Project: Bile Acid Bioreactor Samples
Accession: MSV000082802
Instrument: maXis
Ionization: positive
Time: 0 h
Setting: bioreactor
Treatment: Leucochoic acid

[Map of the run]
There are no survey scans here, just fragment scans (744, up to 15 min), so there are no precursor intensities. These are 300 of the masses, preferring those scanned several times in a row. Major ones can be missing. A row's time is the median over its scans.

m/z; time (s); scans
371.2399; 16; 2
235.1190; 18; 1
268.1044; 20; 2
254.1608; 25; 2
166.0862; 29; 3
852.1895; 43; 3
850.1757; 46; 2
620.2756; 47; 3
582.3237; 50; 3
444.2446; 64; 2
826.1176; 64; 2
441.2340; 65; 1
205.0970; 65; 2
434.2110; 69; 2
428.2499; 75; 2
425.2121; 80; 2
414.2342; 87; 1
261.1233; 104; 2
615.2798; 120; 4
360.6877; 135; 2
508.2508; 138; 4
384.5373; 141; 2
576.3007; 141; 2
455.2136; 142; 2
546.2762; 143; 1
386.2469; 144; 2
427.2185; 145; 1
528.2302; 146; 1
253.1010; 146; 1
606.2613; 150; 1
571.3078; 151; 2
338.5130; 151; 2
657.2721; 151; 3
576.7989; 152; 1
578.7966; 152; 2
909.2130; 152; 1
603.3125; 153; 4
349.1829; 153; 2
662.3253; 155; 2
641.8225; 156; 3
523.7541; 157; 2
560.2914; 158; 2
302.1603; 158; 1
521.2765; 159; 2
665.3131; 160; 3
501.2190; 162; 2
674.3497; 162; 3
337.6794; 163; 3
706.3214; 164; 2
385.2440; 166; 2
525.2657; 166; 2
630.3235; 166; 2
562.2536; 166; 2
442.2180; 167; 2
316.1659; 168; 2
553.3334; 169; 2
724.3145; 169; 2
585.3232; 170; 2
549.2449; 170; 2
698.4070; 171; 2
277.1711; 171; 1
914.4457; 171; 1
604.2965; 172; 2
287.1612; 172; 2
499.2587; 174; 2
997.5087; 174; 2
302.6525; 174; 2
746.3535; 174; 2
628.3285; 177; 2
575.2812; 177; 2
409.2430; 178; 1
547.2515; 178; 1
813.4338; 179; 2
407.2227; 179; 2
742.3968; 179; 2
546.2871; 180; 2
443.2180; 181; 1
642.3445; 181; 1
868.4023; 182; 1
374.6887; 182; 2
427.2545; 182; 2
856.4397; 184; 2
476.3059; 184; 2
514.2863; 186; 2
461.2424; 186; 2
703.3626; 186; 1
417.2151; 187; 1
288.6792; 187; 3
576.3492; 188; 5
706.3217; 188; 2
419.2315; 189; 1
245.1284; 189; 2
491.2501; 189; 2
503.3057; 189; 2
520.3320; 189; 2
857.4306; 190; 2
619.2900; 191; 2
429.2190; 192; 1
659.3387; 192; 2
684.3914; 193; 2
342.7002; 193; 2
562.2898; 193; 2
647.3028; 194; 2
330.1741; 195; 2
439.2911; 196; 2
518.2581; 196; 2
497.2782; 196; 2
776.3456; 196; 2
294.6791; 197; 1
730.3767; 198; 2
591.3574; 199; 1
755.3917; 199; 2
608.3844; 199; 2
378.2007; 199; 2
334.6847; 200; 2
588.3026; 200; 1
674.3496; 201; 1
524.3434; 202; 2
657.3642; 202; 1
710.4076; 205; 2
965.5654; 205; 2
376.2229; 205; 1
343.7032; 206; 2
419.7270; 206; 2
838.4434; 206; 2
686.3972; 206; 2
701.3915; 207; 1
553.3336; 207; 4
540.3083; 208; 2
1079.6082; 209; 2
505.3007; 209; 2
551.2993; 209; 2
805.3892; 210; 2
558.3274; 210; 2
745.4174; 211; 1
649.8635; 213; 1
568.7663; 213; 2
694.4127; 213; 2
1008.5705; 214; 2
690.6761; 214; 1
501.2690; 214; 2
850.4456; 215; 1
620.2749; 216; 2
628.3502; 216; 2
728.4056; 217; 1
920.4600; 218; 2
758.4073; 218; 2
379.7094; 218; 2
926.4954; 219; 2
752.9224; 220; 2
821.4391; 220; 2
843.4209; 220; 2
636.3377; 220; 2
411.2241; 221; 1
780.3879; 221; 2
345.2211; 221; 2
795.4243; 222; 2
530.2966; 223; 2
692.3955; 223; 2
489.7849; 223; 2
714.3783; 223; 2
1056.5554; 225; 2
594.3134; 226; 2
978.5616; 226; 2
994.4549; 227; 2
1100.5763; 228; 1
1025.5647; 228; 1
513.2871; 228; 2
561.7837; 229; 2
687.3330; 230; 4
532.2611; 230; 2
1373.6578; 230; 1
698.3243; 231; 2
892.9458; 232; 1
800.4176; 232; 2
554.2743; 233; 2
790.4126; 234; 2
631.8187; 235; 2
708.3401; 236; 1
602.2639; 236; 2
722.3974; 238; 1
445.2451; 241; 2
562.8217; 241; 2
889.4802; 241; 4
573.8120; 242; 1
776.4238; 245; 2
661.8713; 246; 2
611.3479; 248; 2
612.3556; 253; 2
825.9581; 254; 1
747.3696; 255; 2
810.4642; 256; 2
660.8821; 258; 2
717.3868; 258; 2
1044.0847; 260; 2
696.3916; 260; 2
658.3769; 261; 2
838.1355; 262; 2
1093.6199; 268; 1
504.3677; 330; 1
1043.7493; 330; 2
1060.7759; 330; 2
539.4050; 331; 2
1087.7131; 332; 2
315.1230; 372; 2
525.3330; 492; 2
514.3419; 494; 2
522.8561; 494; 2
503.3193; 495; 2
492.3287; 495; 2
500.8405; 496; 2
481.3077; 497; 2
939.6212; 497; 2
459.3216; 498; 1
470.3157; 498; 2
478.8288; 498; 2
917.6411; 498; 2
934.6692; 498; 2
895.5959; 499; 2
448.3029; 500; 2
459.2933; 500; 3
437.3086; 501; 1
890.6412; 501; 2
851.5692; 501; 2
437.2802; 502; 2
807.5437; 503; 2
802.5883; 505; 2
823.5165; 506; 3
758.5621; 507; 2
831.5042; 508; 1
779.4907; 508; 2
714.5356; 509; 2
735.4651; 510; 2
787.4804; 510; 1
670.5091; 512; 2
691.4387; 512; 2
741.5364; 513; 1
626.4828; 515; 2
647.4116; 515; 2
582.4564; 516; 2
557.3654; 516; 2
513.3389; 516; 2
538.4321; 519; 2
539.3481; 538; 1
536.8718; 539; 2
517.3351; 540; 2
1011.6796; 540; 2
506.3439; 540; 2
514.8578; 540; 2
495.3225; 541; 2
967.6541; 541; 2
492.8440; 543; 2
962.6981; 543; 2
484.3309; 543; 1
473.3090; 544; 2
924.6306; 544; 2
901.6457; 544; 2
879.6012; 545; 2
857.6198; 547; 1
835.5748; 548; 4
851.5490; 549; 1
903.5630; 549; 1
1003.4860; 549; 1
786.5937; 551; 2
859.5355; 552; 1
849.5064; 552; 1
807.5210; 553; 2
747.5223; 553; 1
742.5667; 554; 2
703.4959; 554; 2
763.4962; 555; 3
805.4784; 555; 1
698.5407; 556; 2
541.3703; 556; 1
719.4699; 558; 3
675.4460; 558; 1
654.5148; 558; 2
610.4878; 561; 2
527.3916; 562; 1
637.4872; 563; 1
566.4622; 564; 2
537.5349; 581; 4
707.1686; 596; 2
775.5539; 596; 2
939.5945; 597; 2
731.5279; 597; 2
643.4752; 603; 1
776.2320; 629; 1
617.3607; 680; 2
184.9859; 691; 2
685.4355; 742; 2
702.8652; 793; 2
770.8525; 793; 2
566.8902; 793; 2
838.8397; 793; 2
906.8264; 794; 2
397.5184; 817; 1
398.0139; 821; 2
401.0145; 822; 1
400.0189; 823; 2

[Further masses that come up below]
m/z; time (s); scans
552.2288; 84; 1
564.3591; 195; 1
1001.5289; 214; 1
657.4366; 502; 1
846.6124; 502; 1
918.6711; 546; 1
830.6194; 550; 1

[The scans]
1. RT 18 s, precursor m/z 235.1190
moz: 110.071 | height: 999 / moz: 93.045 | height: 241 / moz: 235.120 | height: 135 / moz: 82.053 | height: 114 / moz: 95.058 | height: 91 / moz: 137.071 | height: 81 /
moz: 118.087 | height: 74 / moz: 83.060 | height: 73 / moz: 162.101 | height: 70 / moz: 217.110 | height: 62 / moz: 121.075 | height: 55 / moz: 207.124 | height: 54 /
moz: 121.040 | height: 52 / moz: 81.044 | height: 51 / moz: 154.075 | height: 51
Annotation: Tentative: Cyclo(his-pro) (C11H14N4O2, [M+H]+), C1(Cc2cnc[nH]2)NC(=O)C2CCCN2C1=O, or a close isomer. Compound class: Carboxylic acids and derivatives.
Peak assignments: 235.120 = C11H15N4O2+ (precursor); 217.110 = C11H13N4O+ (H2O lost); 207.124 = C10H15N4O+ (CO lost); 162.101 = C9H12N3+ (C2H3NO2 lost); 137.071 = C7H9N2O+ (C4H6N2O lost); 121.075 = C7H9N2+ (C4H6N2O2 lost); 121.040 = C6H5N2O+ (C5H10N2O lost); 110.071 = C5H8N3+ (C6H7NO2 lost); 93.045 = C5H5N2+ (C6H10N2O2 lost); 83.060 = C4H7N2+ (C7H8N2O2 lost); 81.044 = C4H5N2+ (C7H10N2O2 lost)

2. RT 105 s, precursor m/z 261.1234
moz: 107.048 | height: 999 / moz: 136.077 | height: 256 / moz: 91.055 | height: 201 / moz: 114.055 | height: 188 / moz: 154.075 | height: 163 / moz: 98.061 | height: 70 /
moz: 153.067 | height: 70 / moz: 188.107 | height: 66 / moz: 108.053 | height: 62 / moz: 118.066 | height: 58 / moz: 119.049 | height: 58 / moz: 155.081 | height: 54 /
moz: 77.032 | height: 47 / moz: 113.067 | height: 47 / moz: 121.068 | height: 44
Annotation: C14H16N2O3, [M+H]+: cyclo(tyrosyl-prolyl) or an isomer (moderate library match). O=C1C(Cc2ccc(O)cc2)N=C(O)C2CCCN12. Belongs to Organic acids and derivatives / Carboxylic acids and derivatives.
Peak assignments: 188.107 = C12H14NO+ (C2H3NO2 lost); 153.067 = C7H9N2O2+ (C7H8O lost); 136.077 = C8H10NO+ (C6H7NO2 lost); 119.049 = C8H7O+ (C6H10N2O2 lost); 118.066 = C8H8N+ (C6H9NO3 lost); 114.055 = C5H8NO2+ (C9H9NO lost); 107.048 = C7H7O+ (C7H10N2O2 lost); 98.061 = C5H8NO+ (C9H9NO2 lost); 91.055 = C7H7+ (C7H10N2O3 lost)

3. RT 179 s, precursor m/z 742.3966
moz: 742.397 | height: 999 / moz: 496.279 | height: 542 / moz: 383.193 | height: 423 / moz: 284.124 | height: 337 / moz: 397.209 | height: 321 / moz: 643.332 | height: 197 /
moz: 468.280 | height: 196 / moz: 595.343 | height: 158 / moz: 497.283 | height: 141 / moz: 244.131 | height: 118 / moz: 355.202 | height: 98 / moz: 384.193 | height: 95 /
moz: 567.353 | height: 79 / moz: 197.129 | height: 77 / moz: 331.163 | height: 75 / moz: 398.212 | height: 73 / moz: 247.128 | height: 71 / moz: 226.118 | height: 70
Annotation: Tentatively CCC(C)C(NC(=O)C(CCC(=O)O)NC(=O)CNC(=O)C1CCCN1C(=O)C(N)C(C)C)C(=O)NC(C(=O)NC(CCC(=O)O)C(=O)O)C(C)C or a related isomer (C33H55N7O12, [M+H]+).
Peak assignments: 742.397 = C33H56N7O12+ (precursor); 643.332 = C28H47N6O11+ (C5H9NO lost); 226.118 = C10H16N3O3+; 197.129 = C10H17N2O2+

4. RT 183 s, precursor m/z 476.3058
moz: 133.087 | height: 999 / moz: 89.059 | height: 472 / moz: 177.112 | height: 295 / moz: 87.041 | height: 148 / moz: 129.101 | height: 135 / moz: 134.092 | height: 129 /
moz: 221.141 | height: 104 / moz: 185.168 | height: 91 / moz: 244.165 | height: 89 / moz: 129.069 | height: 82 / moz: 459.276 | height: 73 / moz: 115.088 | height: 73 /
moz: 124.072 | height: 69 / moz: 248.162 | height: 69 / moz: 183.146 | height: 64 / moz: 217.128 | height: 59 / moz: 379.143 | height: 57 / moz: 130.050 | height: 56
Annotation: Likely decaethylene glycol, OCCOCCOCCOCCOCCOCCOCCOCCOCCOCCO (C20H42O11, [M+NH4]+). Class: Organooxygen compounds.
Peak assignments: 459.276 = C20H43O11+ (NH3 lost); 177.112 = C8H17O4+ from *CCOCCOCCOCCO; 133.087 = C6H13O3+ from *CCOCCOCCO; 129.069 = C10H9+; 89.059 = C4H9O2+ from *CCOCCO
Chance of each structure for C20H42O11 [M+NH4]+: 83% decaethylene glycol, OCCOCCOCCOCCOCCOCCOCCOCCOCCOCCO; 17% none of these

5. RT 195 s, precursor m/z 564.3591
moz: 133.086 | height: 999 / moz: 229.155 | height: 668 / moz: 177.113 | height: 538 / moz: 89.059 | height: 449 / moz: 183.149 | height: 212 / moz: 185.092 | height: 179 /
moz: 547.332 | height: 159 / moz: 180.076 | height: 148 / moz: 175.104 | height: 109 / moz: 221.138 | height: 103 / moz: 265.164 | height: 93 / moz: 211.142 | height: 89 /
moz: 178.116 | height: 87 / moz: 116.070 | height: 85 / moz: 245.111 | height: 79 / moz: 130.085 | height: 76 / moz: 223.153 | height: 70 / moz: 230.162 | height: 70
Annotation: Likely dodecaethylene glycol, OCCOCCOCCOCCOCCOCCOCCOCCOCCOCCOCCOCCO (C24H50O13, [M+NH4]+). Class: Organooxygen compounds.
Peak assignments: 547.332 = C24H51O13+ (NH3 lost); 265.164 = C12H25O6+ from *CCOCCOCCOCCOCCOCCO; 223.153 = C10H23O5+ from *CCOCCOCCOCCOCCO; 221.138 = C10H21O5+ from *CCOCCOCCOCCOCCO; 177.113 = C8H17O4+ from *CCOCCOCCOCCO; 133.086 = C6H13O3+ from *CCOCCOCCO; 89.059 = C4H9O2+ from *CCOCCO
Chance of each structure for C24H50O13 [M+NH4]+: 80% dodecaethylene glycol, OCCOCCOCCOCCOCCOCCOCCOCCOCCOCCOCCOCCO; 11% COC(COCCOCCOCCOCCOCCOCCOCCOCCOCCOCCO)OC; 4% OCCOCCOCCOCCOCCOCCCCOCCOCCOCCOCCOCCOO; 5% none of these

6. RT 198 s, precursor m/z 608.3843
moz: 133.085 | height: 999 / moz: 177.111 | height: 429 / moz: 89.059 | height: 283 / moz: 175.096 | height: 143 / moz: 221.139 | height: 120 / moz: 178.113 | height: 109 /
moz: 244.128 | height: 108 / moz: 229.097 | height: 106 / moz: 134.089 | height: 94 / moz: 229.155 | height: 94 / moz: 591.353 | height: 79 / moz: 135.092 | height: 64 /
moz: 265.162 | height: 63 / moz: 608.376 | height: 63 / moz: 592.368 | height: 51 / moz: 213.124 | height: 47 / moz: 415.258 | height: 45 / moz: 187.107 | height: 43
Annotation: Likely HO-PEG13-OH, OCCOCCOCCOCCOCCOCCOCCOCCOCCOCCOCCOCCOCCO (C26H54O14, [M+NH4]+). Class: Organooxygen compounds.
Peak assignments: 591.353 = C26H55O14+ (NH3 lost); 221.139 = C10H21O5+ from *CCOCCOCCOCCOCCO; 177.111 = C8H17O4+ from *CCOCCOCCOCCO; 175.096 = C8H15O4+; 133.085 = C6H13O3+ from *CCOCCOCCO; 89.059 = C4H9O2+ from *CCOCCO
Chance of each structure for C26H54O14 [M+NH4]+: 83% HO-PEG13-OH, OCCOCCOCCOCCOCCOCCOCCOCCOCCOCCOCCOCCOCCO; 17% none of these

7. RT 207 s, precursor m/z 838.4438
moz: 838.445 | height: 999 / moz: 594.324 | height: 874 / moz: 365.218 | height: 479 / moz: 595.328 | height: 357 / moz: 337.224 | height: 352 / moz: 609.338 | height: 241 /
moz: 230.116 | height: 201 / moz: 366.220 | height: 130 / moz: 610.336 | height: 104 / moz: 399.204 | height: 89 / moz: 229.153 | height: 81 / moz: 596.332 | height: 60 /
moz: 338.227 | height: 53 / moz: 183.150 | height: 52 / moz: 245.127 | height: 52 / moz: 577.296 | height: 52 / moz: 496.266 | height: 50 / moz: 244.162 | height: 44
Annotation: Tentatively CCC(C)C(NC(=O)C1CCCN1C(=O)CNC(=O)C1CCCN1C(=O)C(Cc1ccccc1)NC(=O)C1CCCN1)C(=O)N1CCCC1C(=O)NC(CC(N)=O)C(=O)O or a related isomer (C41H59N9O10, [M+H]+). Class: Peptidomimetics.
Peak assignments: 838.445 = C41H60N9O10+ (precursor); 183.150 = C10H19N2O+

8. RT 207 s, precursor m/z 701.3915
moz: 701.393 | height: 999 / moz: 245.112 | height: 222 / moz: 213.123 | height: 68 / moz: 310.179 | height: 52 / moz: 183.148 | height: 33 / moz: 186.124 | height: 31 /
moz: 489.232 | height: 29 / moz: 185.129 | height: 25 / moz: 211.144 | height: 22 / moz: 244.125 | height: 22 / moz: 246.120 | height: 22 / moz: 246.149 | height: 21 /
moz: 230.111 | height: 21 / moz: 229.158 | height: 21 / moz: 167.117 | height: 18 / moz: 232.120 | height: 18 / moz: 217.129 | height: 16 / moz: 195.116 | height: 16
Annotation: [M+Na]+ of C30H62O16; best candidate, uncertain: HO-PEG15-OH, OCCOCCOCCOCCOCCOCCOCCOCCOCCOCCOCCOCCOCCOCCOCCO. Class: Organooxygen compounds. This ion alone may not settle the call.

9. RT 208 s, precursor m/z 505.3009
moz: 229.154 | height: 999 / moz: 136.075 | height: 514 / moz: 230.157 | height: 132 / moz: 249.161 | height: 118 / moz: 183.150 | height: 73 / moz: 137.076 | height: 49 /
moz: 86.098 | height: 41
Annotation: Tentatively CCC(C)C(NC(=O)C1CCCN1C(=O)C(NC(=O)C(N)Cc1ccc(O)cc1)C(C)CC)C(=O)O or a related isomer (C26H40N4O6, [M+H]+).
Peak assignments: 229.154 = C11H21N2O3+; 183.150 = C10H19N2O+; 136.075 = C8H10NO+; 86.098 = C5H12N+
Chance of each structure for C26H40N4O6 [M+H]+: 38% CCC(C)C(NC(=O)C1CCCN1C(=O)C(NC(=O)C(N)Cc1ccc(O)cc1)C(C)CC)C(=O)O; 3% CCC(C)C(NC(=O)C1CCCN1C(=O)C(CC(C)C)NC(=O)C(N)Cc1ccc(O)cc1)C(=O)O (in silico); 3% CCC(C)C(NC(=O)C(N)Cc1ccc(O)cc1)C(=O)N1CCCC1C(=O)NC(CC(C)C)C(=O)O (in silico); 56% none of these

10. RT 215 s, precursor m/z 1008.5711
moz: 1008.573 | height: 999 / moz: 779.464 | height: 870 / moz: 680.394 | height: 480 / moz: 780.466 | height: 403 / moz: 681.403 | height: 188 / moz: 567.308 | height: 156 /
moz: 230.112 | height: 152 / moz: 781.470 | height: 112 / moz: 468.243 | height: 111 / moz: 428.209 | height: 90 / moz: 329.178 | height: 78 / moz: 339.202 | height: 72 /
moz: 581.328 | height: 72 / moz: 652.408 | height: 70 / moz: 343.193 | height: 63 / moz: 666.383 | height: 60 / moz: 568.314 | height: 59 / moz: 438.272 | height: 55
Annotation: Tentatively CCC(C)C(NC(=O)C(CCC(=O)O)NC(=O)C(CC(C)C)NC(=O)C(CCC(N)=O)NC(=O)C1CCCN1C(=O)C(N)C(C)C)C(=O)NC(C(=O)N1CCCC1C(=O)NC(CC(N)=O)C(=O)O)C(C)C or a related isomer (C46H77N11O14, [M+H]+).

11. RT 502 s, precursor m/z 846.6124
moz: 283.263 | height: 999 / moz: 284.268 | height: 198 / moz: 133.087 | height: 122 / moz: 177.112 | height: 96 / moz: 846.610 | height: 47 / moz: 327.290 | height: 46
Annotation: [M+NH4]+ of C42H84O15; probably CCCCCCCCCCCCCCCC(=O)OCCOCCOCCOCCOCCOCCOCCOCCOCCOCCOCCOCCOCCO or a near isomer. Class: Fatty Acyls.
Peak assignments: 846.610 = C42H88NO15+ (precursor); 327.290 = C20H39O3+; 283.263 = C18H35O2+; 177.112 = C8H17O4+; 133.087 = C6H13O3+

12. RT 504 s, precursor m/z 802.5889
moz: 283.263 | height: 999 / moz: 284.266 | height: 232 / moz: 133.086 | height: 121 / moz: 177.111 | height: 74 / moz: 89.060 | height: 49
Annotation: [M+NH4]+ of C40H80O14; probably CCCCCCCCCCCCCCCC(=O)OCCOCCOCCOCCOCCOCCOCCOCCOCCOCCOCCOCCO or a near isomer. Class: Fatty Acyls.
Peak assignments: 283.263 = C18H35O2+; 177.111 = C8H17O4+; 133.086 = C6H13O3+; 89.060 = C4H9O2+

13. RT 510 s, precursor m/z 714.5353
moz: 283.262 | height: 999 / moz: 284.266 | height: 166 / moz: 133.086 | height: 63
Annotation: [M+NH4]+ of C36H72O12; probably CCCCCCCCCCCCCCCC(=O)OCCOCCOCCOCCOCCOCCOCCOCCOCCOCCO or a near isomer. Class: Fatty Acyls.
Peak assignments: 283.262 = C18H35O2+; 133.086 = C6H13O3+

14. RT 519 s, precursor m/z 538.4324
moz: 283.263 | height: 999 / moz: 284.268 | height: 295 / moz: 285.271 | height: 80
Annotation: [M+NH4]+ of C28H56O8; probably CCCCCCCCCCCCCCCC(=O)OCCOCCOCCOCCOCCOCCO or a near isomer. Class: Fatty Acyls.
Peak assignments: 283.263 = C18H35O2+

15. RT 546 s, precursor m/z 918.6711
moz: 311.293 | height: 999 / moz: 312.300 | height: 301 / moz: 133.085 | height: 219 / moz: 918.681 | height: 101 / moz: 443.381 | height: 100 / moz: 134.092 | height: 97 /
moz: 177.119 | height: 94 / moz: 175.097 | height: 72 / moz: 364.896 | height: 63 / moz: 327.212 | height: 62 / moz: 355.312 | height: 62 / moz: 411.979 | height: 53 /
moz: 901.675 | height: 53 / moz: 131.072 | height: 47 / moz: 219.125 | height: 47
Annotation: Tentatively CCCCCCCCCCCCCCCCCC(=O)OCCOCCOCCOCCOCCOCCOCCOCCOCCOCCOCCOCCOCCOCCO or a related isomer (C46H92O16, [M+NH4]+).
Peak assignments: 918.681 = C46H96NO16+ (precursor); 327.212 = C25H27+; 311.293 = C20H39O2+; 175.097 = C8H15O4+; 133.085 = C6H13O3+

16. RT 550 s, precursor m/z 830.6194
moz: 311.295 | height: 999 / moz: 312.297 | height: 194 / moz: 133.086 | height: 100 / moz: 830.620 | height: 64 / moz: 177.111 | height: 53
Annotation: [M+NH4]+ of C42H84O14; probably CCCCCCCCCCCCCCCCCC(=O)OCCOCCOCCOCCOCCOCCOCCOCCOCCOCCOCCOCCO or a near isomer. Class: Fatty Acyls.
Peak assignments: 830.620 = C42H88NO14+ (precursor); 311.295 = C20H39O2+; 177.111 = C8H17O4+; 133.086 = C6H13O3+

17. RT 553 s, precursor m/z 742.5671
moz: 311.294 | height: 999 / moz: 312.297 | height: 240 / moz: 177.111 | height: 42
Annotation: Tentatively CCCCCCCCCCCCCCCCCC(=O)OCCOCCOCCOCCOCCOCCOCCOCCOCCOCCO or a related isomer (C38H76O12, [M+NH4]+). Class: Fatty Acyls.
Peak assignments: 311.294 = C20H39O2+; 177.111 = C8H17O4+

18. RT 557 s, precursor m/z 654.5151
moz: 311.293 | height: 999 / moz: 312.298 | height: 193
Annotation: [M+NH4]+ of C34H68O10; probably CCCCCCCCCCCCCCCCCC(=O)OCCOCCOCCOCCOCCOCCOCCOCCO or a near isomer. Class: Fatty Acyls.
Peak assignments: 311.293 = C20H39O2+

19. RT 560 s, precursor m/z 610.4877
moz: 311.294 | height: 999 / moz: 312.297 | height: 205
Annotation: Tentatively CCCCCCCCCCCCCCCCCC(=O)OCCOCCOCCOCCOCCOCCOCCO or a related isomer (C32H64O9, [M+NH4]+). Class: Fatty Acyls.
Peak assignments: 311.294 = C20H39O2+

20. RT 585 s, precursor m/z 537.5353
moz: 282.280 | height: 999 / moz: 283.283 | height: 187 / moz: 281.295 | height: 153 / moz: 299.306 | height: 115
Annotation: Tentatively N-[2-(hexadecanoylamino)ethyl]hexadecanamide, CCCCCCCCCCCCCCCC(=O)NCCNC(=O)CCCCCCCCCCCCCCC or a related isomer (C34H68N2O2, [M+H]+). Class: Fatty Acyls.
Peak assignments: 299.306 = C18H39N2O+; 282.280 = C18H36NO+; 281.295 = C18H37N2+

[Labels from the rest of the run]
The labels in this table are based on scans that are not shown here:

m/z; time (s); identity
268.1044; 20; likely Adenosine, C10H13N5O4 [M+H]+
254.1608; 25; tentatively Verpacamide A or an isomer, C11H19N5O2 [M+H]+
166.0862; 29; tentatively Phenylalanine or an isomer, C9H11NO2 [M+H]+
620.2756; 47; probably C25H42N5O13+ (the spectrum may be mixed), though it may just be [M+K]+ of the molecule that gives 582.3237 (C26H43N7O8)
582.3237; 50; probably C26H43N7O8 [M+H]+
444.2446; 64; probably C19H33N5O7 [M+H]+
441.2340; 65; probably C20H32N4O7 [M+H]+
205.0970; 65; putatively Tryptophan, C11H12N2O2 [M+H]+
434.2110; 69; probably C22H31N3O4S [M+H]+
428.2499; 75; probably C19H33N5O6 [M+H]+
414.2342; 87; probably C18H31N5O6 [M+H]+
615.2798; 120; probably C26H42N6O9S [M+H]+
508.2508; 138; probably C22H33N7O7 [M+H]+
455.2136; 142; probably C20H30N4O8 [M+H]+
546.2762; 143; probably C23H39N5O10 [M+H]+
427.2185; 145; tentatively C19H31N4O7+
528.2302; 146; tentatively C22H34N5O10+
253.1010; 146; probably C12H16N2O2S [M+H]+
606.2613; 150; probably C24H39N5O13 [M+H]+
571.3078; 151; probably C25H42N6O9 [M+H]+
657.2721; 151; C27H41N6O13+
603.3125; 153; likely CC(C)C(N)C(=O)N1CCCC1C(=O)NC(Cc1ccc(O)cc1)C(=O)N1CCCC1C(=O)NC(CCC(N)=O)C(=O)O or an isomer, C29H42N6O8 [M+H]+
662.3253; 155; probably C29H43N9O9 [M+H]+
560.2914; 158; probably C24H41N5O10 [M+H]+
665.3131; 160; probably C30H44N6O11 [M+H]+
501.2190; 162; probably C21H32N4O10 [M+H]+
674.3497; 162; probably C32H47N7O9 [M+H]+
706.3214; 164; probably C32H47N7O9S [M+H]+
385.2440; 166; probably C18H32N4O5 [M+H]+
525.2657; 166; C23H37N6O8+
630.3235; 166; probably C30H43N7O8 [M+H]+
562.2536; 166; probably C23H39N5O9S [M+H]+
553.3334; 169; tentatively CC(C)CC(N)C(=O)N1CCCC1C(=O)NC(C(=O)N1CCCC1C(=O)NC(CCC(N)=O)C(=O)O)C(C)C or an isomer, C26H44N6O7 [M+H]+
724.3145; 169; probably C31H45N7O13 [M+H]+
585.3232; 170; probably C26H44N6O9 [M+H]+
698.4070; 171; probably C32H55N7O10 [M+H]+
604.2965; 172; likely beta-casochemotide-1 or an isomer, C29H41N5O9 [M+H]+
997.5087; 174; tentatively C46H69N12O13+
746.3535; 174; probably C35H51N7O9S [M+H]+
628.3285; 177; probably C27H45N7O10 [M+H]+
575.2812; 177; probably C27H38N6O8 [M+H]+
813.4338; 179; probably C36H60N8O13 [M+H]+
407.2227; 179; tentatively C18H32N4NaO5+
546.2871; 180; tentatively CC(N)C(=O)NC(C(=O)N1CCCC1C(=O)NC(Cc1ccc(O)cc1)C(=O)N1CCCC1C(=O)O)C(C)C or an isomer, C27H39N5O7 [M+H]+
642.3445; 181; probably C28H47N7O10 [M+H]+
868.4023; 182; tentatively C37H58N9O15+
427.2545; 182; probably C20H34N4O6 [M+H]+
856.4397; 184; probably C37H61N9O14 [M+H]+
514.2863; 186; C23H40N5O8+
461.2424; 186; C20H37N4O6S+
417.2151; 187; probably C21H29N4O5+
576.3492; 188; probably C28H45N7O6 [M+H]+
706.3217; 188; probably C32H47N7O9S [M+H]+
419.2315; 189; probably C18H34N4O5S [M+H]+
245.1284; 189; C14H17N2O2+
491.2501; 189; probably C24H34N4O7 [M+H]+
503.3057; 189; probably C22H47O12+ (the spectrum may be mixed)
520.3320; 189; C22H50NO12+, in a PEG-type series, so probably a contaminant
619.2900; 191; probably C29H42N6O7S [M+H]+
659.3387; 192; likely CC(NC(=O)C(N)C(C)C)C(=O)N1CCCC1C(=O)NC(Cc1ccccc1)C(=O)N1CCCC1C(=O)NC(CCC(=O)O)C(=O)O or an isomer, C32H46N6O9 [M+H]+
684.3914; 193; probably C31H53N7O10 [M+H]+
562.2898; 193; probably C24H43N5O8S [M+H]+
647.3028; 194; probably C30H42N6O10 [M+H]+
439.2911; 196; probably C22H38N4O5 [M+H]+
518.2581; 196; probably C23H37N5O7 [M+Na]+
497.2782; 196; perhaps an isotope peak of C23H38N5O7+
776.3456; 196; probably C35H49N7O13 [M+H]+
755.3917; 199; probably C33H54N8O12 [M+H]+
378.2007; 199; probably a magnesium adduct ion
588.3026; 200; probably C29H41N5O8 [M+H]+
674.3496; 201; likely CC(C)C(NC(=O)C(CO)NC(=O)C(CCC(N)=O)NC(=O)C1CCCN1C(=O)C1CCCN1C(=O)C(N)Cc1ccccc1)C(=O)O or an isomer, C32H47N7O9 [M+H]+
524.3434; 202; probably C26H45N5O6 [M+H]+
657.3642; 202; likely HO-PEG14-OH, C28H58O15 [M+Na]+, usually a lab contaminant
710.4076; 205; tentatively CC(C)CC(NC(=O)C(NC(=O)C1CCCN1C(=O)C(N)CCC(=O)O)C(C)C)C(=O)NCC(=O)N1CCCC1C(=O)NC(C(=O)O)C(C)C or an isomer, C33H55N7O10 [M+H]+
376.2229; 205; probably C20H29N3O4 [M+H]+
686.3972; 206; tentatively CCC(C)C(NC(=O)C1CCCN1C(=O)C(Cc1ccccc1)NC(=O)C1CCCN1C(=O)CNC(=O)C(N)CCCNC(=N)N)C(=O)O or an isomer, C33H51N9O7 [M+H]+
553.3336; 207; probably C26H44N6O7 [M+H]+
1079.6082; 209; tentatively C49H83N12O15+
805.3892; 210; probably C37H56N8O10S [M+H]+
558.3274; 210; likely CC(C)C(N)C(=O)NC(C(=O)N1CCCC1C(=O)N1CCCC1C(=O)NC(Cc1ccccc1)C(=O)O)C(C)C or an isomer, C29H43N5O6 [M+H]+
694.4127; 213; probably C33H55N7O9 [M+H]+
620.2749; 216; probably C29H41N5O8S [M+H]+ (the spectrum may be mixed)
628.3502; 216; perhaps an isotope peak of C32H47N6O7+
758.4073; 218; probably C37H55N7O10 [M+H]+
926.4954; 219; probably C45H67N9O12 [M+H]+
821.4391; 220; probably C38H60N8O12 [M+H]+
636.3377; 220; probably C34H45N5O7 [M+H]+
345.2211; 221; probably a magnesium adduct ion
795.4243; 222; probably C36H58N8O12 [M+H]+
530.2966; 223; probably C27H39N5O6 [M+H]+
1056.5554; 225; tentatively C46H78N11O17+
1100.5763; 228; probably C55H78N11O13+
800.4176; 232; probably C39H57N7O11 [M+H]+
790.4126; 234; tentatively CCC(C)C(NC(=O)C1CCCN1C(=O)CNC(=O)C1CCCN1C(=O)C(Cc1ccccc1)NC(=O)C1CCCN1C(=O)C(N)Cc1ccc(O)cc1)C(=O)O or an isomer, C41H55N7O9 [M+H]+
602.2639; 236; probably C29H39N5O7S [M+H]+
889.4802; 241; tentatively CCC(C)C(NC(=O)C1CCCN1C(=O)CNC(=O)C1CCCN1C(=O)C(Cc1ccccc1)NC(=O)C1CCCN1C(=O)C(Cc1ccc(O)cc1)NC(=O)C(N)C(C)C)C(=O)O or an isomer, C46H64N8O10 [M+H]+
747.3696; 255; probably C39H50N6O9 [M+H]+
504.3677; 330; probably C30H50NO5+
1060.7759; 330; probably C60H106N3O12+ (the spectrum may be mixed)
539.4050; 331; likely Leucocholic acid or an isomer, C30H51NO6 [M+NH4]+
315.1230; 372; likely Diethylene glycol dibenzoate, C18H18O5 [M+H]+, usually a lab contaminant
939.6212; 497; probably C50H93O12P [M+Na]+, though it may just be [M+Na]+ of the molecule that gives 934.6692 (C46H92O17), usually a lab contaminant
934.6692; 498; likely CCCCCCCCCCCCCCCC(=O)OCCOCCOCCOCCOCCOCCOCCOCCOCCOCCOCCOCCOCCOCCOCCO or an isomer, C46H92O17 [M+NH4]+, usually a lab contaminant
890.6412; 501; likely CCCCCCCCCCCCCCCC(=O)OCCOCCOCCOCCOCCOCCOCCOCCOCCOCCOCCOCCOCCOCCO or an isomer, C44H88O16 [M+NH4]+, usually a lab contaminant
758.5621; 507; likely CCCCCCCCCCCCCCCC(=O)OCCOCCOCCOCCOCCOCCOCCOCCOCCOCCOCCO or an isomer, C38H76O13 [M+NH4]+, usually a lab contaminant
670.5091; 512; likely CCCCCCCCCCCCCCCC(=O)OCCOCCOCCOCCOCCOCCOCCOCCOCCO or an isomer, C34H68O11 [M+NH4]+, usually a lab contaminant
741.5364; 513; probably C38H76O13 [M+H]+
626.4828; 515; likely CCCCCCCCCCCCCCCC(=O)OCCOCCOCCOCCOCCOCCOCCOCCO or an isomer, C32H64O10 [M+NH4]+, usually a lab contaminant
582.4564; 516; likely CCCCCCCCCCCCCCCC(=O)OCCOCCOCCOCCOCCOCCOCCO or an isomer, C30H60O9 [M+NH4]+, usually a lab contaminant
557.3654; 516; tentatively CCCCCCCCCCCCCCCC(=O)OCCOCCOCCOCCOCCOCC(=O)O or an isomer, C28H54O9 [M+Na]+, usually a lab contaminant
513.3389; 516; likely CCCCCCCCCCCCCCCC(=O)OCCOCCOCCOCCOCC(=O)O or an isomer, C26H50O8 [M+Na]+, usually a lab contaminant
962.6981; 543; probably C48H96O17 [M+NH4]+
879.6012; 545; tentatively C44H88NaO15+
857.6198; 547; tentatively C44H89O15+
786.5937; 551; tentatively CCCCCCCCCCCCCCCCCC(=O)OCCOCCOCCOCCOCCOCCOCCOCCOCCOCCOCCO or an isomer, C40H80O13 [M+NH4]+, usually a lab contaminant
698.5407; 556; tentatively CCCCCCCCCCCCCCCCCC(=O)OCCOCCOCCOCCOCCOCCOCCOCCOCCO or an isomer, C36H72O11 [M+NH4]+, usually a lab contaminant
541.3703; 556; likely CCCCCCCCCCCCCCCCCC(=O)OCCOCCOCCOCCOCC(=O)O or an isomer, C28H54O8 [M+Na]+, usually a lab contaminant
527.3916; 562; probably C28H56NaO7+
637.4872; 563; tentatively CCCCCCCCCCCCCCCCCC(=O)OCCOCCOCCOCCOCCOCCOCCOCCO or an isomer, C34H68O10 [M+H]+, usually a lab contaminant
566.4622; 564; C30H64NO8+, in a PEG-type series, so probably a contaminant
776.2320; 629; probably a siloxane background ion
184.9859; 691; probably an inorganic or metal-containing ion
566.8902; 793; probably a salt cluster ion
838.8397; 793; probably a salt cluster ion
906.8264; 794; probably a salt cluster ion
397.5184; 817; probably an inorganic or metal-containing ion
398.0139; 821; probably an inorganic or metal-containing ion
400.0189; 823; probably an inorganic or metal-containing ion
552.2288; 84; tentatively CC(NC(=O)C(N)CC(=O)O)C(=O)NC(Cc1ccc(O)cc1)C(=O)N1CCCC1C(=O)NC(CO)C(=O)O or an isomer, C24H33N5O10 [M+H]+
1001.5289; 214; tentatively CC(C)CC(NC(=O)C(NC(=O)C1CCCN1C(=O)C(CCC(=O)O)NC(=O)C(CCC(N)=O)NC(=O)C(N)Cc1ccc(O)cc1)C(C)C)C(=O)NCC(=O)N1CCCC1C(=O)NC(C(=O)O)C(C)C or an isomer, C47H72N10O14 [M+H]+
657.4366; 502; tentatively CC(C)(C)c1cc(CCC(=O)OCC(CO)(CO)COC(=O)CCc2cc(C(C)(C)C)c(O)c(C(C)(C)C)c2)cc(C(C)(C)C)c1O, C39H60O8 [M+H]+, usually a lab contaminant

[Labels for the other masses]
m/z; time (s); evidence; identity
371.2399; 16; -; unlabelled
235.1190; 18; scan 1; tentatively Cyclo(his-pro) or an isomer, C11H14N4O2 [M+H]+
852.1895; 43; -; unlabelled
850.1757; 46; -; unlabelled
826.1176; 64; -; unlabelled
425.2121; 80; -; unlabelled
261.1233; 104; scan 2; tentatively cyclo(tyrosyl-prolyl) or an isomer, C14H16N2O3 [M+H]+
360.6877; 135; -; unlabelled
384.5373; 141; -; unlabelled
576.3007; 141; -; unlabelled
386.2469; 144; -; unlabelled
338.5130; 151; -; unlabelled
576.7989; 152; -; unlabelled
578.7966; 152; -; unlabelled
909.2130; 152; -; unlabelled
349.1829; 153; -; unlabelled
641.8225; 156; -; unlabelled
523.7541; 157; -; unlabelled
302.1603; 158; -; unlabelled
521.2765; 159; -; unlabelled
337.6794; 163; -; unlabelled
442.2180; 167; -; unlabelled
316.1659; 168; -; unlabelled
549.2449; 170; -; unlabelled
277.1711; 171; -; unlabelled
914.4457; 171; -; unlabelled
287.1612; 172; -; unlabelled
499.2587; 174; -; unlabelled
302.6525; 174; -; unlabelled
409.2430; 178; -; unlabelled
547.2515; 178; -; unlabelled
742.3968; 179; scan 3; tentatively CCC(C)C(NC(=O)C(CCC(=O)O)NC(=O)CNC(=O)C1CCCN1C(=O)C(N)C(C)C)C(=O)NC(C(=O)NC(CCC(=O)O)C(=O)O)C(C)C or an isomer, C33H55N7O12 [M+H]+
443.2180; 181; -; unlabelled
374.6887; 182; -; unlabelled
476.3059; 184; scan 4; likely decaethylene glycol, C20H42O11 [M+NH4]+, usually a lab contaminant
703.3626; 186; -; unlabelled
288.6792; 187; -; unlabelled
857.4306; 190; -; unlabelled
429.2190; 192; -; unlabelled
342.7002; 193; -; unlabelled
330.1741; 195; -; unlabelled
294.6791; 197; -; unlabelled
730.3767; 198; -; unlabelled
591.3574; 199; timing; probably [M+H]+ of the molecule that gives 608.3844 (likely HO-PEG13-OH), usually a lab contaminant
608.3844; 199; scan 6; likely HO-PEG13-OH, C26H54O14 [M+NH4]+, usually a lab contaminant
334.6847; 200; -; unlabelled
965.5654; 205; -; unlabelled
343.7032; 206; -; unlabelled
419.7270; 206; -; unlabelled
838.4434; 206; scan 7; tentatively CCC(C)C(NC(=O)C1CCCN1C(=O)CNC(=O)C1CCCN1C(=O)C(Cc1ccccc1)NC(=O)C1CCCN1)C(=O)N1CCCC1C(=O)NC(CC(N)=O)C(=O)O or an isomer, C41H59N9O10 [M+H]+
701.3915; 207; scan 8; tentatively HO-PEG15-OH, C30H62O16 [M+Na]+, usually a lab contaminant
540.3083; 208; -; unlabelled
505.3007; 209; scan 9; tentatively CCC(C)C(NC(=O)C1CCCN1C(=O)C(NC(=O)C(N)Cc1ccc(O)cc1)C(C)CC)C(=O)O or an isomer, C26H40N4O6 [M+H]+
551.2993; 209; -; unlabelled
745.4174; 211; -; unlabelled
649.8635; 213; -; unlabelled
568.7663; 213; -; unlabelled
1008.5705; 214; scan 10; tentatively CCC(C)C(NC(=O)C(CCC(=O)O)NC(=O)C(CC(C)C)NC(=O)C(CCC(N)=O)NC(=O)C1CCCN1C(=O)C(N)C(C)C)C(=O)NC(C(=O)N1CCCC1C(=O)NC(CC(N)=O)C(=O)O)C(C)C or an isomer, C46H77N11O14 [M+H]+
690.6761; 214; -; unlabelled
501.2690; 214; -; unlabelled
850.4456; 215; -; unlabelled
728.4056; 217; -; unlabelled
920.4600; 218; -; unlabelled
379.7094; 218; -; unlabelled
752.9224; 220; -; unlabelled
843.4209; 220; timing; probably [M+Na]+ of the molecule that gives 821.4391 (C38H60N8O12)
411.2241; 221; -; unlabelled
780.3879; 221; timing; probably [M+Na]+ of the molecule that gives 758.4073 (C37H55N7O10)
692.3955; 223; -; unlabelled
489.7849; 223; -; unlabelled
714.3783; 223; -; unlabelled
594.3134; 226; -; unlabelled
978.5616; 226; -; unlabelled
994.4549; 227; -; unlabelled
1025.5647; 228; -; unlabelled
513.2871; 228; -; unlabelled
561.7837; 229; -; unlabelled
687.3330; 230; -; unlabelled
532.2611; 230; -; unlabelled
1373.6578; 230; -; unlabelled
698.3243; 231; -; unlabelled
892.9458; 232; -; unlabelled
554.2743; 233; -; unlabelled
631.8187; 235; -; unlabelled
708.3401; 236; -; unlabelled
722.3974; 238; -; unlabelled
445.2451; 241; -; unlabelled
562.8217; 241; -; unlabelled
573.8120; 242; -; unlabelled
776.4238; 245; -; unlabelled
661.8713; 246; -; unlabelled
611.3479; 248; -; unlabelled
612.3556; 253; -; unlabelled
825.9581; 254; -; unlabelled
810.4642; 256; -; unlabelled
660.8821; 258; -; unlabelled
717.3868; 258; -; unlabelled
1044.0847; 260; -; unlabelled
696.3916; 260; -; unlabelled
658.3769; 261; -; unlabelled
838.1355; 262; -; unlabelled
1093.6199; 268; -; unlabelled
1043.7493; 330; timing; probably [2M+H]+ of the molecule that gives 539.4050 (likely Leucocholic acid or an isomer)
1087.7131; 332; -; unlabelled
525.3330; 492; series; probably an ethoxylated polymer, one of a series 44.026 Da apart in neutral mass
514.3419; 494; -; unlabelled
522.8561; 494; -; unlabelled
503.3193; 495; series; probably an ethoxylated polymer, one of a series 44.026 Da apart in neutral mass
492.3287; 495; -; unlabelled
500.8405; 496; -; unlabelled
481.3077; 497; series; probably an ethoxylated polymer, one of a series 44.026 Da apart in neutral mass
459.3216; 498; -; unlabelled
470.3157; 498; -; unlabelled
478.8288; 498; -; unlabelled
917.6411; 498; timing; probably [M+H]+ of the molecule that gives 934.6692 (C46H92O17), usually a lab contaminant
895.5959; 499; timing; probably [M+Na]+ of the molecule that gives 890.6412 (C44H88O16), usually a lab contaminant
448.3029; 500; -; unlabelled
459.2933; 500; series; probably an ethoxylated polymer, one of a series 44.026 Da apart in neutral mass
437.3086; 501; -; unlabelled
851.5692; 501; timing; probably [M+Na]+ of the molecule that gives 846.6124 (C42H84O15), usually a lab contaminant
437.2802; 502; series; probably an ethoxylated polymer, one of a series 44.026 Da apart in neutral mass
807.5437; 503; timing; probably [M+Na]+ of the molecule that gives 802.5883 (C40H80O14), usually a lab contaminant
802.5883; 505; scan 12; likely CCCCCCCCCCCCCCCC(=O)OCCOCCOCCOCCOCCOCCOCCOCCOCCOCCOCCOCCO or an isomer, C40H80O14 [M+NH4]+, usually a lab contaminant
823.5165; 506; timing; probably [M+K]+ of the molecule that gives 802.5883 (C40H80O14), usually a lab contaminant
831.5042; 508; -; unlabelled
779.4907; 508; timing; probably [M+K]+ of the molecule that gives 758.5621 (C38H76O13), usually a lab contaminant
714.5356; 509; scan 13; likely CCCCCCCCCCCCCCCC(=O)OCCOCCOCCOCCOCCOCCOCCOCCOCCOCCO or an isomer, C36H72O12 [M+NH4]+, usually a lab contaminant
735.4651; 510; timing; probably [M+K]+ of the molecule that gives 714.5356 (C36H72O12), usually a lab contaminant
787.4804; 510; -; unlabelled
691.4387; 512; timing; probably [M+K]+ of the molecule that gives 670.5091 (C34H68O11), usually a lab contaminant
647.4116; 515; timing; probably [M+K]+ of the molecule that gives 626.4828 (C32H64O10), usually a lab contaminant
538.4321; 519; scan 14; likely CCCCCCCCCCCCCCCC(=O)OCCOCCOCCOCCOCCOCCO or an isomer, C28H56O8 [M+NH4]+, usually a lab contaminant
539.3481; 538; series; probably an ethoxylated polymer, one of a series 44.026 Da apart in neutral mass
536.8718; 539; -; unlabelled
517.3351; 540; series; probably an ethoxylated polymer, one of a series 44.026 Da apart in neutral mass
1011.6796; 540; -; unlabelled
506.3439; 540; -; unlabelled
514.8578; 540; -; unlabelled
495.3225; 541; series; probably an ethoxylated polymer, one of a series 44.026 Da apart in neutral mass
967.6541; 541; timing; probably [M+Na]+ of the molecule that gives 962.6981 (C48H96O17)
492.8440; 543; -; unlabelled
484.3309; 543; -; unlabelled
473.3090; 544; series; probably an ethoxylated polymer, one of a series 44.026 Da apart in neutral mass
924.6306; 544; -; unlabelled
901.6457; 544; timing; probably [M+H]+ of the molecule that gives 918.6711 (C46H92O16), usually a lab contaminant
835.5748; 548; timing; probably [M+Na]+ of the molecule that gives 830.6194 (C42H84O14), usually a lab contaminant
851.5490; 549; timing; probably [M+K]+ of the molecule that gives 830.6194 (C42H84O14), usually a lab contaminant
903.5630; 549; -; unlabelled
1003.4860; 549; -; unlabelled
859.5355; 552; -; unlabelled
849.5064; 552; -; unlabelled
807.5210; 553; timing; probably [M+K]+ of the molecule that gives 786.5937 (C40H80O13), usually a lab contaminant
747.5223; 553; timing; probably [M+Na]+ of the molecule that gives 742.5667 (C38H76O12), usually a lab contaminant
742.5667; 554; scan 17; tentatively CCCCCCCCCCCCCCCCCC(=O)OCCOCCOCCOCCOCCOCCOCCOCCOCCOCCO or an isomer, C38H76O12 [M+NH4]+, usually a lab contaminant
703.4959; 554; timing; probably [M+Na]+ of the molecule that gives 698.5407 (C36H72O11), usually a lab contaminant
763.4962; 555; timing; probably [M+K]+ of the molecule that gives 742.5667 (C38H76O12), usually a lab contaminant
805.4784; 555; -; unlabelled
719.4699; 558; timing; probably [M+K]+ of the molecule that gives 698.5407 (C36H72O11), usually a lab contaminant
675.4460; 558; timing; probably [M+K]+ of the molecule that gives 654.5148 (C34H68O10), usually a lab contaminant
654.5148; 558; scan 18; likely CCCCCCCCCCCCCCCCCC(=O)OCCOCCOCCOCCOCCOCCOCCOCCO or an isomer, C34H68O10 [M+NH4]+, usually a lab contaminant
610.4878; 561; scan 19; tentatively CCCCCCCCCCCCCCCCCC(=O)OCCOCCOCCOCCOCCOCCOCCO or an isomer, C32H64O9 [M+NH4]+, usually a lab contaminant
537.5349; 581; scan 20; tentatively N-[2-(hexadecanoylamino)ethyl]hexadecanamide or an isomer, C34H68N2O2 [M+H]+, usually a lab contaminant
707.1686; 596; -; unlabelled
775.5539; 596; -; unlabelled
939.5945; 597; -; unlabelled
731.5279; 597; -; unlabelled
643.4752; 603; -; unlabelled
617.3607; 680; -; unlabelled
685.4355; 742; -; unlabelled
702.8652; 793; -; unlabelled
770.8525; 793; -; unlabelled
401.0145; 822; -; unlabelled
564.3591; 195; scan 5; likely dodecaethylene glycol, C24H50O13 [M+NH4]+, usually a lab contaminant
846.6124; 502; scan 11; likely CCCCCCCCCCCCCCCC(=O)OCCOCCOCCOCCOCCOCCOCCOCCOCCOCCOCCOCCOCCO or an isomer, C42H84O15 [M+NH4]+, usually a lab contaminant
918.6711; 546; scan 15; tentatively CCCCCCCCCCCCCCCCCC(=O)OCCOCCOCCOCCOCCOCCOCCOCCOCCOCCOCCOCCOCCOCCO or an isomer, C46H92O16 [M+NH4]+, usually a lab contaminant
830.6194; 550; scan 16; likely CCCCCCCCCCCCCCCCCC(=O)OCCOCCOCCOCCOCCOCCOCCOCCOCCOCCOCCOCCO or an isomer, C42H84O14 [M+NH4]+, usually a lab contaminant

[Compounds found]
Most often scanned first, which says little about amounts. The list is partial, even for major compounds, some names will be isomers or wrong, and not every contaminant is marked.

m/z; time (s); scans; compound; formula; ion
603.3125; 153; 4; likely CC(C)C(N)C(=O)N1CCCC1C(=O)NC(Cc1ccc(O)cc1)C(=O)N1CCCC1C(=O)NC(CCC(N)=O)C(=O)O or an isomer; C29H42N6O8; [M+H]+
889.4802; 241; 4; tentatively CCC(C)C(NC(=O)C1CCCN1C(=O)CNC(=O)C1CCCN1C(=O)C(Cc1ccccc1)NC(=O)C1CCCN1C(=O)C(Cc1ccc(O)cc1)NC(=O)C(N)C(C)C)C(=O)O or an isomer; C46H64N8O10; [M+H]+
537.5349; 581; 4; tentatively N-[2-(hexadecanoylamino)ethyl]hexadecanamide or an isomer, usually a lab contaminant; C34H68N2O2; [M+H]+
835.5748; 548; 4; likely CCCCCCCCCCCCCCCCCC(=O)OCCOCCOCCOCCOCCOCCOCCOCCOCCOCCOCCOCCO or an isomer, usually a lab contaminant; C42H84O14; probably [M+Na]+
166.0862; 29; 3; tentatively Phenylalanine or an isomer; C9H11NO2; [M+H]+
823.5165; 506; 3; likely CCCCCCCCCCCCCCCC(=O)OCCOCCOCCOCCOCCOCCOCCOCCOCCOCCOCCOCCO or an isomer, usually a lab contaminant; C40H80O14; probably [M+K]+
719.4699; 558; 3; tentatively CCCCCCCCCCCCCCCCCC(=O)OCCOCCOCCOCCOCCOCCOCCOCCOCCO or an isomer, usually a lab contaminant; C36H72O11; probably [M+K]+
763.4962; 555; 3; tentatively CCCCCCCCCCCCCCCCCC(=O)OCCOCCOCCOCCOCCOCCOCCOCCOCCOCCO or an isomer, usually a lab contaminant; C38H76O12; probably [M+K]+
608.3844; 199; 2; likely HO-PEG13-OH, usually a lab contaminant; C26H54O14; [M+NH4]+
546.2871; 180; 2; tentatively CC(N)C(=O)NC(C(=O)N1CCCC1C(=O)NC(Cc1ccc(O)cc1)C(=O)N1CCCC1C(=O)O)C(C)C or an isomer; C27H39N5O7; [M+H]+
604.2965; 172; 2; likely beta-casochemotide-1 or an isomer; C29H41N5O9; [M+H]+
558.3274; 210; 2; likely CC(C)C(N)C(=O)NC(C(=O)N1CCCC1C(=O)N1CCCC1C(=O)NC(Cc1ccccc1)C(=O)O)C(C)C or an isomer; C29H43N5O6; [M+H]+
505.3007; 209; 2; tentatively CCC(C)C(NC(=O)C1CCCN1C(=O)C(NC(=O)C(N)Cc1ccc(O)cc1)C(C)CC)C(=O)O or an isomer; C26H40N4O6; [M+H]+
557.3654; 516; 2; tentatively CCCCCCCCCCCCCCCC(=O)OCCOCCOCCOCCOCCOCC(=O)O or an isomer, usually a lab contaminant; C28H54O9; [M+Na]+
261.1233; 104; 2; tentatively cyclo(tyrosyl-prolyl) or an isomer; C14H16N2O3; [M+H]+
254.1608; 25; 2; tentatively Verpacamide A or an isomer; C11H19N5O2; [M+H]+
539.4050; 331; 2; likely Leucocholic acid or an isomer; C30H51NO6; [M+NH4]+
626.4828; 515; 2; likely CCCCCCCCCCCCCCCC(=O)OCCOCCOCCOCCOCCOCCOCCOCCO or an isomer, usually a lab contaminant; C32H64O10; [M+NH4]+
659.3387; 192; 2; likely CC(NC(=O)C(N)C(C)C)C(=O)N1CCCC1C(=O)NC(Cc1ccccc1)C(=O)N1CCCC1C(=O)NC(CCC(=O)O)C(=O)O or an isomer; C32H46N6O9; [M+H]+
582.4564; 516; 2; likely CCCCCCCCCCCCCCCC(=O)OCCOCCOCCOCCOCCOCCOCCO or an isomer, usually a lab contaminant; C30H60O9; [M+NH4]+
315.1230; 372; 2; likely Diethylene glycol dibenzoate, usually a lab contaminant; C18H18O5; [M+H]+
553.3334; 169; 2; tentatively CC(C)CC(N)C(=O)N1CCCC1C(=O)NC(C(=O)N1CCCC1C(=O)NC(CCC(N)=O)C(=O)O)C(C)C or an isomer; C26H44N6O7; [M+H]+
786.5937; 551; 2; tentatively CCCCCCCCCCCCCCCCCC(=O)OCCOCCOCCOCCOCCOCCOCCOCCOCCOCCOCCO or an isomer, usually a lab contaminant; C40H80O13; [M+NH4]+
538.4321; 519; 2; likely CCCCCCCCCCCCCCCC(=O)OCCOCCOCCOCCOCCOCCO or an isomer, usually a lab contaminant; C28H56O8; [M+NH4]+
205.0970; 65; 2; putatively Tryptophan; C11H12N2O2; [M+H]+
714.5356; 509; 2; likely CCCCCCCCCCCCCCCC(=O)OCCOCCOCCOCCOCCOCCOCCOCCOCCOCCO or an isomer, usually a lab contaminant; C36H72O12; [M+NH4]+
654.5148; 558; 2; likely CCCCCCCCCCCCCCCCCC(=O)OCCOCCOCCOCCOCCOCCOCCOCCO or an isomer, usually a lab contaminant; C34H68O10; [M+NH4]+
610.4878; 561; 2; tentatively CCCCCCCCCCCCCCCCCC(=O)OCCOCCOCCOCCOCCOCCOCCO or an isomer, usually a lab contaminant; C32H64O9; [M+NH4]+
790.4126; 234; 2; tentatively CCC(C)C(NC(=O)C1CCCN1C(=O)CNC(=O)C1CCCN1C(=O)C(Cc1ccccc1)NC(=O)C1CCCN1C(=O)C(N)Cc1ccc(O)cc1)C(=O)O or an isomer; C41H55N7O9; [M+H]+
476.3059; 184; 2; likely decaethylene glycol, usually a lab contaminant; C20H42O11; [M+NH4]+
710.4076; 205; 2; tentatively CC(C)CC(NC(=O)C(NC(=O)C1CCCN1C(=O)C(N)CCC(=O)O)C(C)C)C(=O)NCC(=O)N1CCCC1C(=O)NC(C(=O)O)C(C)C or an isomer; C33H55N7O10; [M+H]+
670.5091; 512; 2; likely CCCCCCCCCCCCCCCC(=O)OCCOCCOCCOCCOCCOCCOCCOCCOCCO or an isomer, usually a lab contaminant; C34H68O11; [M+NH4]+
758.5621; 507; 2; likely CCCCCCCCCCCCCCCC(=O)OCCOCCOCCOCCOCCOCCOCCOCCOCCOCCOCCO or an isomer, usually a lab contaminant; C38H76O13; [M+NH4]+
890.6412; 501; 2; likely CCCCCCCCCCCCCCCC(=O)OCCOCCOCCOCCOCCOCCOCCOCCOCCOCCOCCOCCOCCOCCO or an isomer, usually a lab contaminant; C44H88O16; [M+NH4]+
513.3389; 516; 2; likely CCCCCCCCCCCCCCCC(=O)OCCOCCOCCOCCOCC(=O)O or an isomer, usually a lab contaminant; C26H50O8; [M+Na]+
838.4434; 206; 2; tentatively CCC(C)C(NC(=O)C1CCCN1C(=O)CNC(=O)C1CCCN1C(=O)C(Cc1ccccc1)NC(=O)C1CCCN1)C(=O)N1CCCC1C(=O)NC(CC(N)=O)C(=O)O or an isomer; C41H59N9O10; [M+H]+
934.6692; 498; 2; likely CCCCCCCCCCCCCCCC(=O)OCCOCCOCCOCCOCCOCCOCCOCCOCCOCCOCCOCCOCCOCCOCCO or an isomer, usually a lab contaminant; C46H92O17; [M+NH4]+
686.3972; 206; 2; tentatively CCC(C)C(NC(=O)C1CCCN1C(=O)C(Cc1ccccc1)NC(=O)C1CCCN1C(=O)CNC(=O)C(N)CCCNC(=N)N)C(=O)O or an isomer; C33H51N9O7; [M+H]+
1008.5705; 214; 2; tentatively CCC(C)C(NC(=O)C(CCC(=O)O)NC(=O)C(CC(C)C)NC(=O)C(CCC(N)=O)NC(=O)C1CCCN1C(=O)C(N)C(C)C)C(=O)NC(C(=O)N1CCCC1C(=O)NC(CC(N)=O)C(=O)O)C(C)C or an isomer; C46H77N11O14; [M+H]+
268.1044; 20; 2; likely Adenosine; C10H13N5O4; [M+H]+
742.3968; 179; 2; tentatively CCC(C)C(NC(=O)C(CCC(=O)O)NC(=O)CNC(=O)C1CCCN1C(=O)C(N)C(C)C)C(=O)NC(C(=O)NC(CCC(=O)O)C(=O)O)C(C)C or an isomer; C33H55N7O12; [M+H]+
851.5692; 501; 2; likely CCCCCCCCCCCCCCCC(=O)OCCOCCOCCOCCOCCOCCOCCOCCOCCOCCOCCOCCOCCO or an isomer, usually a lab contaminant; C42H84O15; probably [M+Na]+
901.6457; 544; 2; tentatively CCCCCCCCCCCCCCCCCC(=O)OCCOCCOCCOCCOCCOCCOCCOCCOCCOCCOCCOCCOCCOCCO or an isomer, usually a lab contaminant; C46H92O16; probably [M+H]+
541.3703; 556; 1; likely CCCCCCCCCCCCCCCCCC(=O)OCCOCCOCCOCCOCC(=O)O or an isomer, usually a lab contaminant; C28H54O8; [M+Na]+
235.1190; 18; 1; tentatively Cyclo(his-pro) or an isomer; C11H14N4O2; [M+H]+
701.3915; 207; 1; tentatively HO-PEG15-OH, usually a lab contaminant; C30H62O16; [M+Na]+
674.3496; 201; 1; likely CC(C)C(NC(=O)C(CO)NC(=O)C(CCC(N)=O)NC(=O)C1CCCN1C(=O)C1CCCN1C(=O)C(N)Cc1ccccc1)C(=O)O or an isomer; C32H47N7O9; [M+H]+
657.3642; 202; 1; likely HO-PEG14-OH, usually a lab contaminant; C28H58O15; [M+Na]+
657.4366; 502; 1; tentatively CC(C)(C)c1cc(CCC(=O)OCC(CO)(CO)COC(=O)CCc2cc(C(C)(C)C)c(O)c(C(C)(C)C)c2)cc(C(C)(C)C)c1O, usually a lab contaminant; C39H60O8; [M+H]+
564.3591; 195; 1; likely dodecaethylene glycol, usually a lab contaminant; C24H50O13; [M+NH4]+
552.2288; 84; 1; tentatively CC(NC(=O)C(N)CC(=O)O)C(=O)NC(Cc1ccc(O)cc1)C(=O)N1CCCC1C(=O)NC(CO)C(=O)O or an isomer; C24H33N5O10; [M+H]+
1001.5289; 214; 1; tentatively CC(C)CC(NC(=O)C(NC(=O)C1CCCN1C(=O)C(CCC(=O)O)NC(=O)C(CCC(N)=O)NC(=O)C(N)Cc1ccc(O)cc1)C(C)C)C(=O)NCC(=O)N1CCCC1C(=O)NC(C(=O)O)C(C)C or an isomer; C47H72N10O14; [M+H]+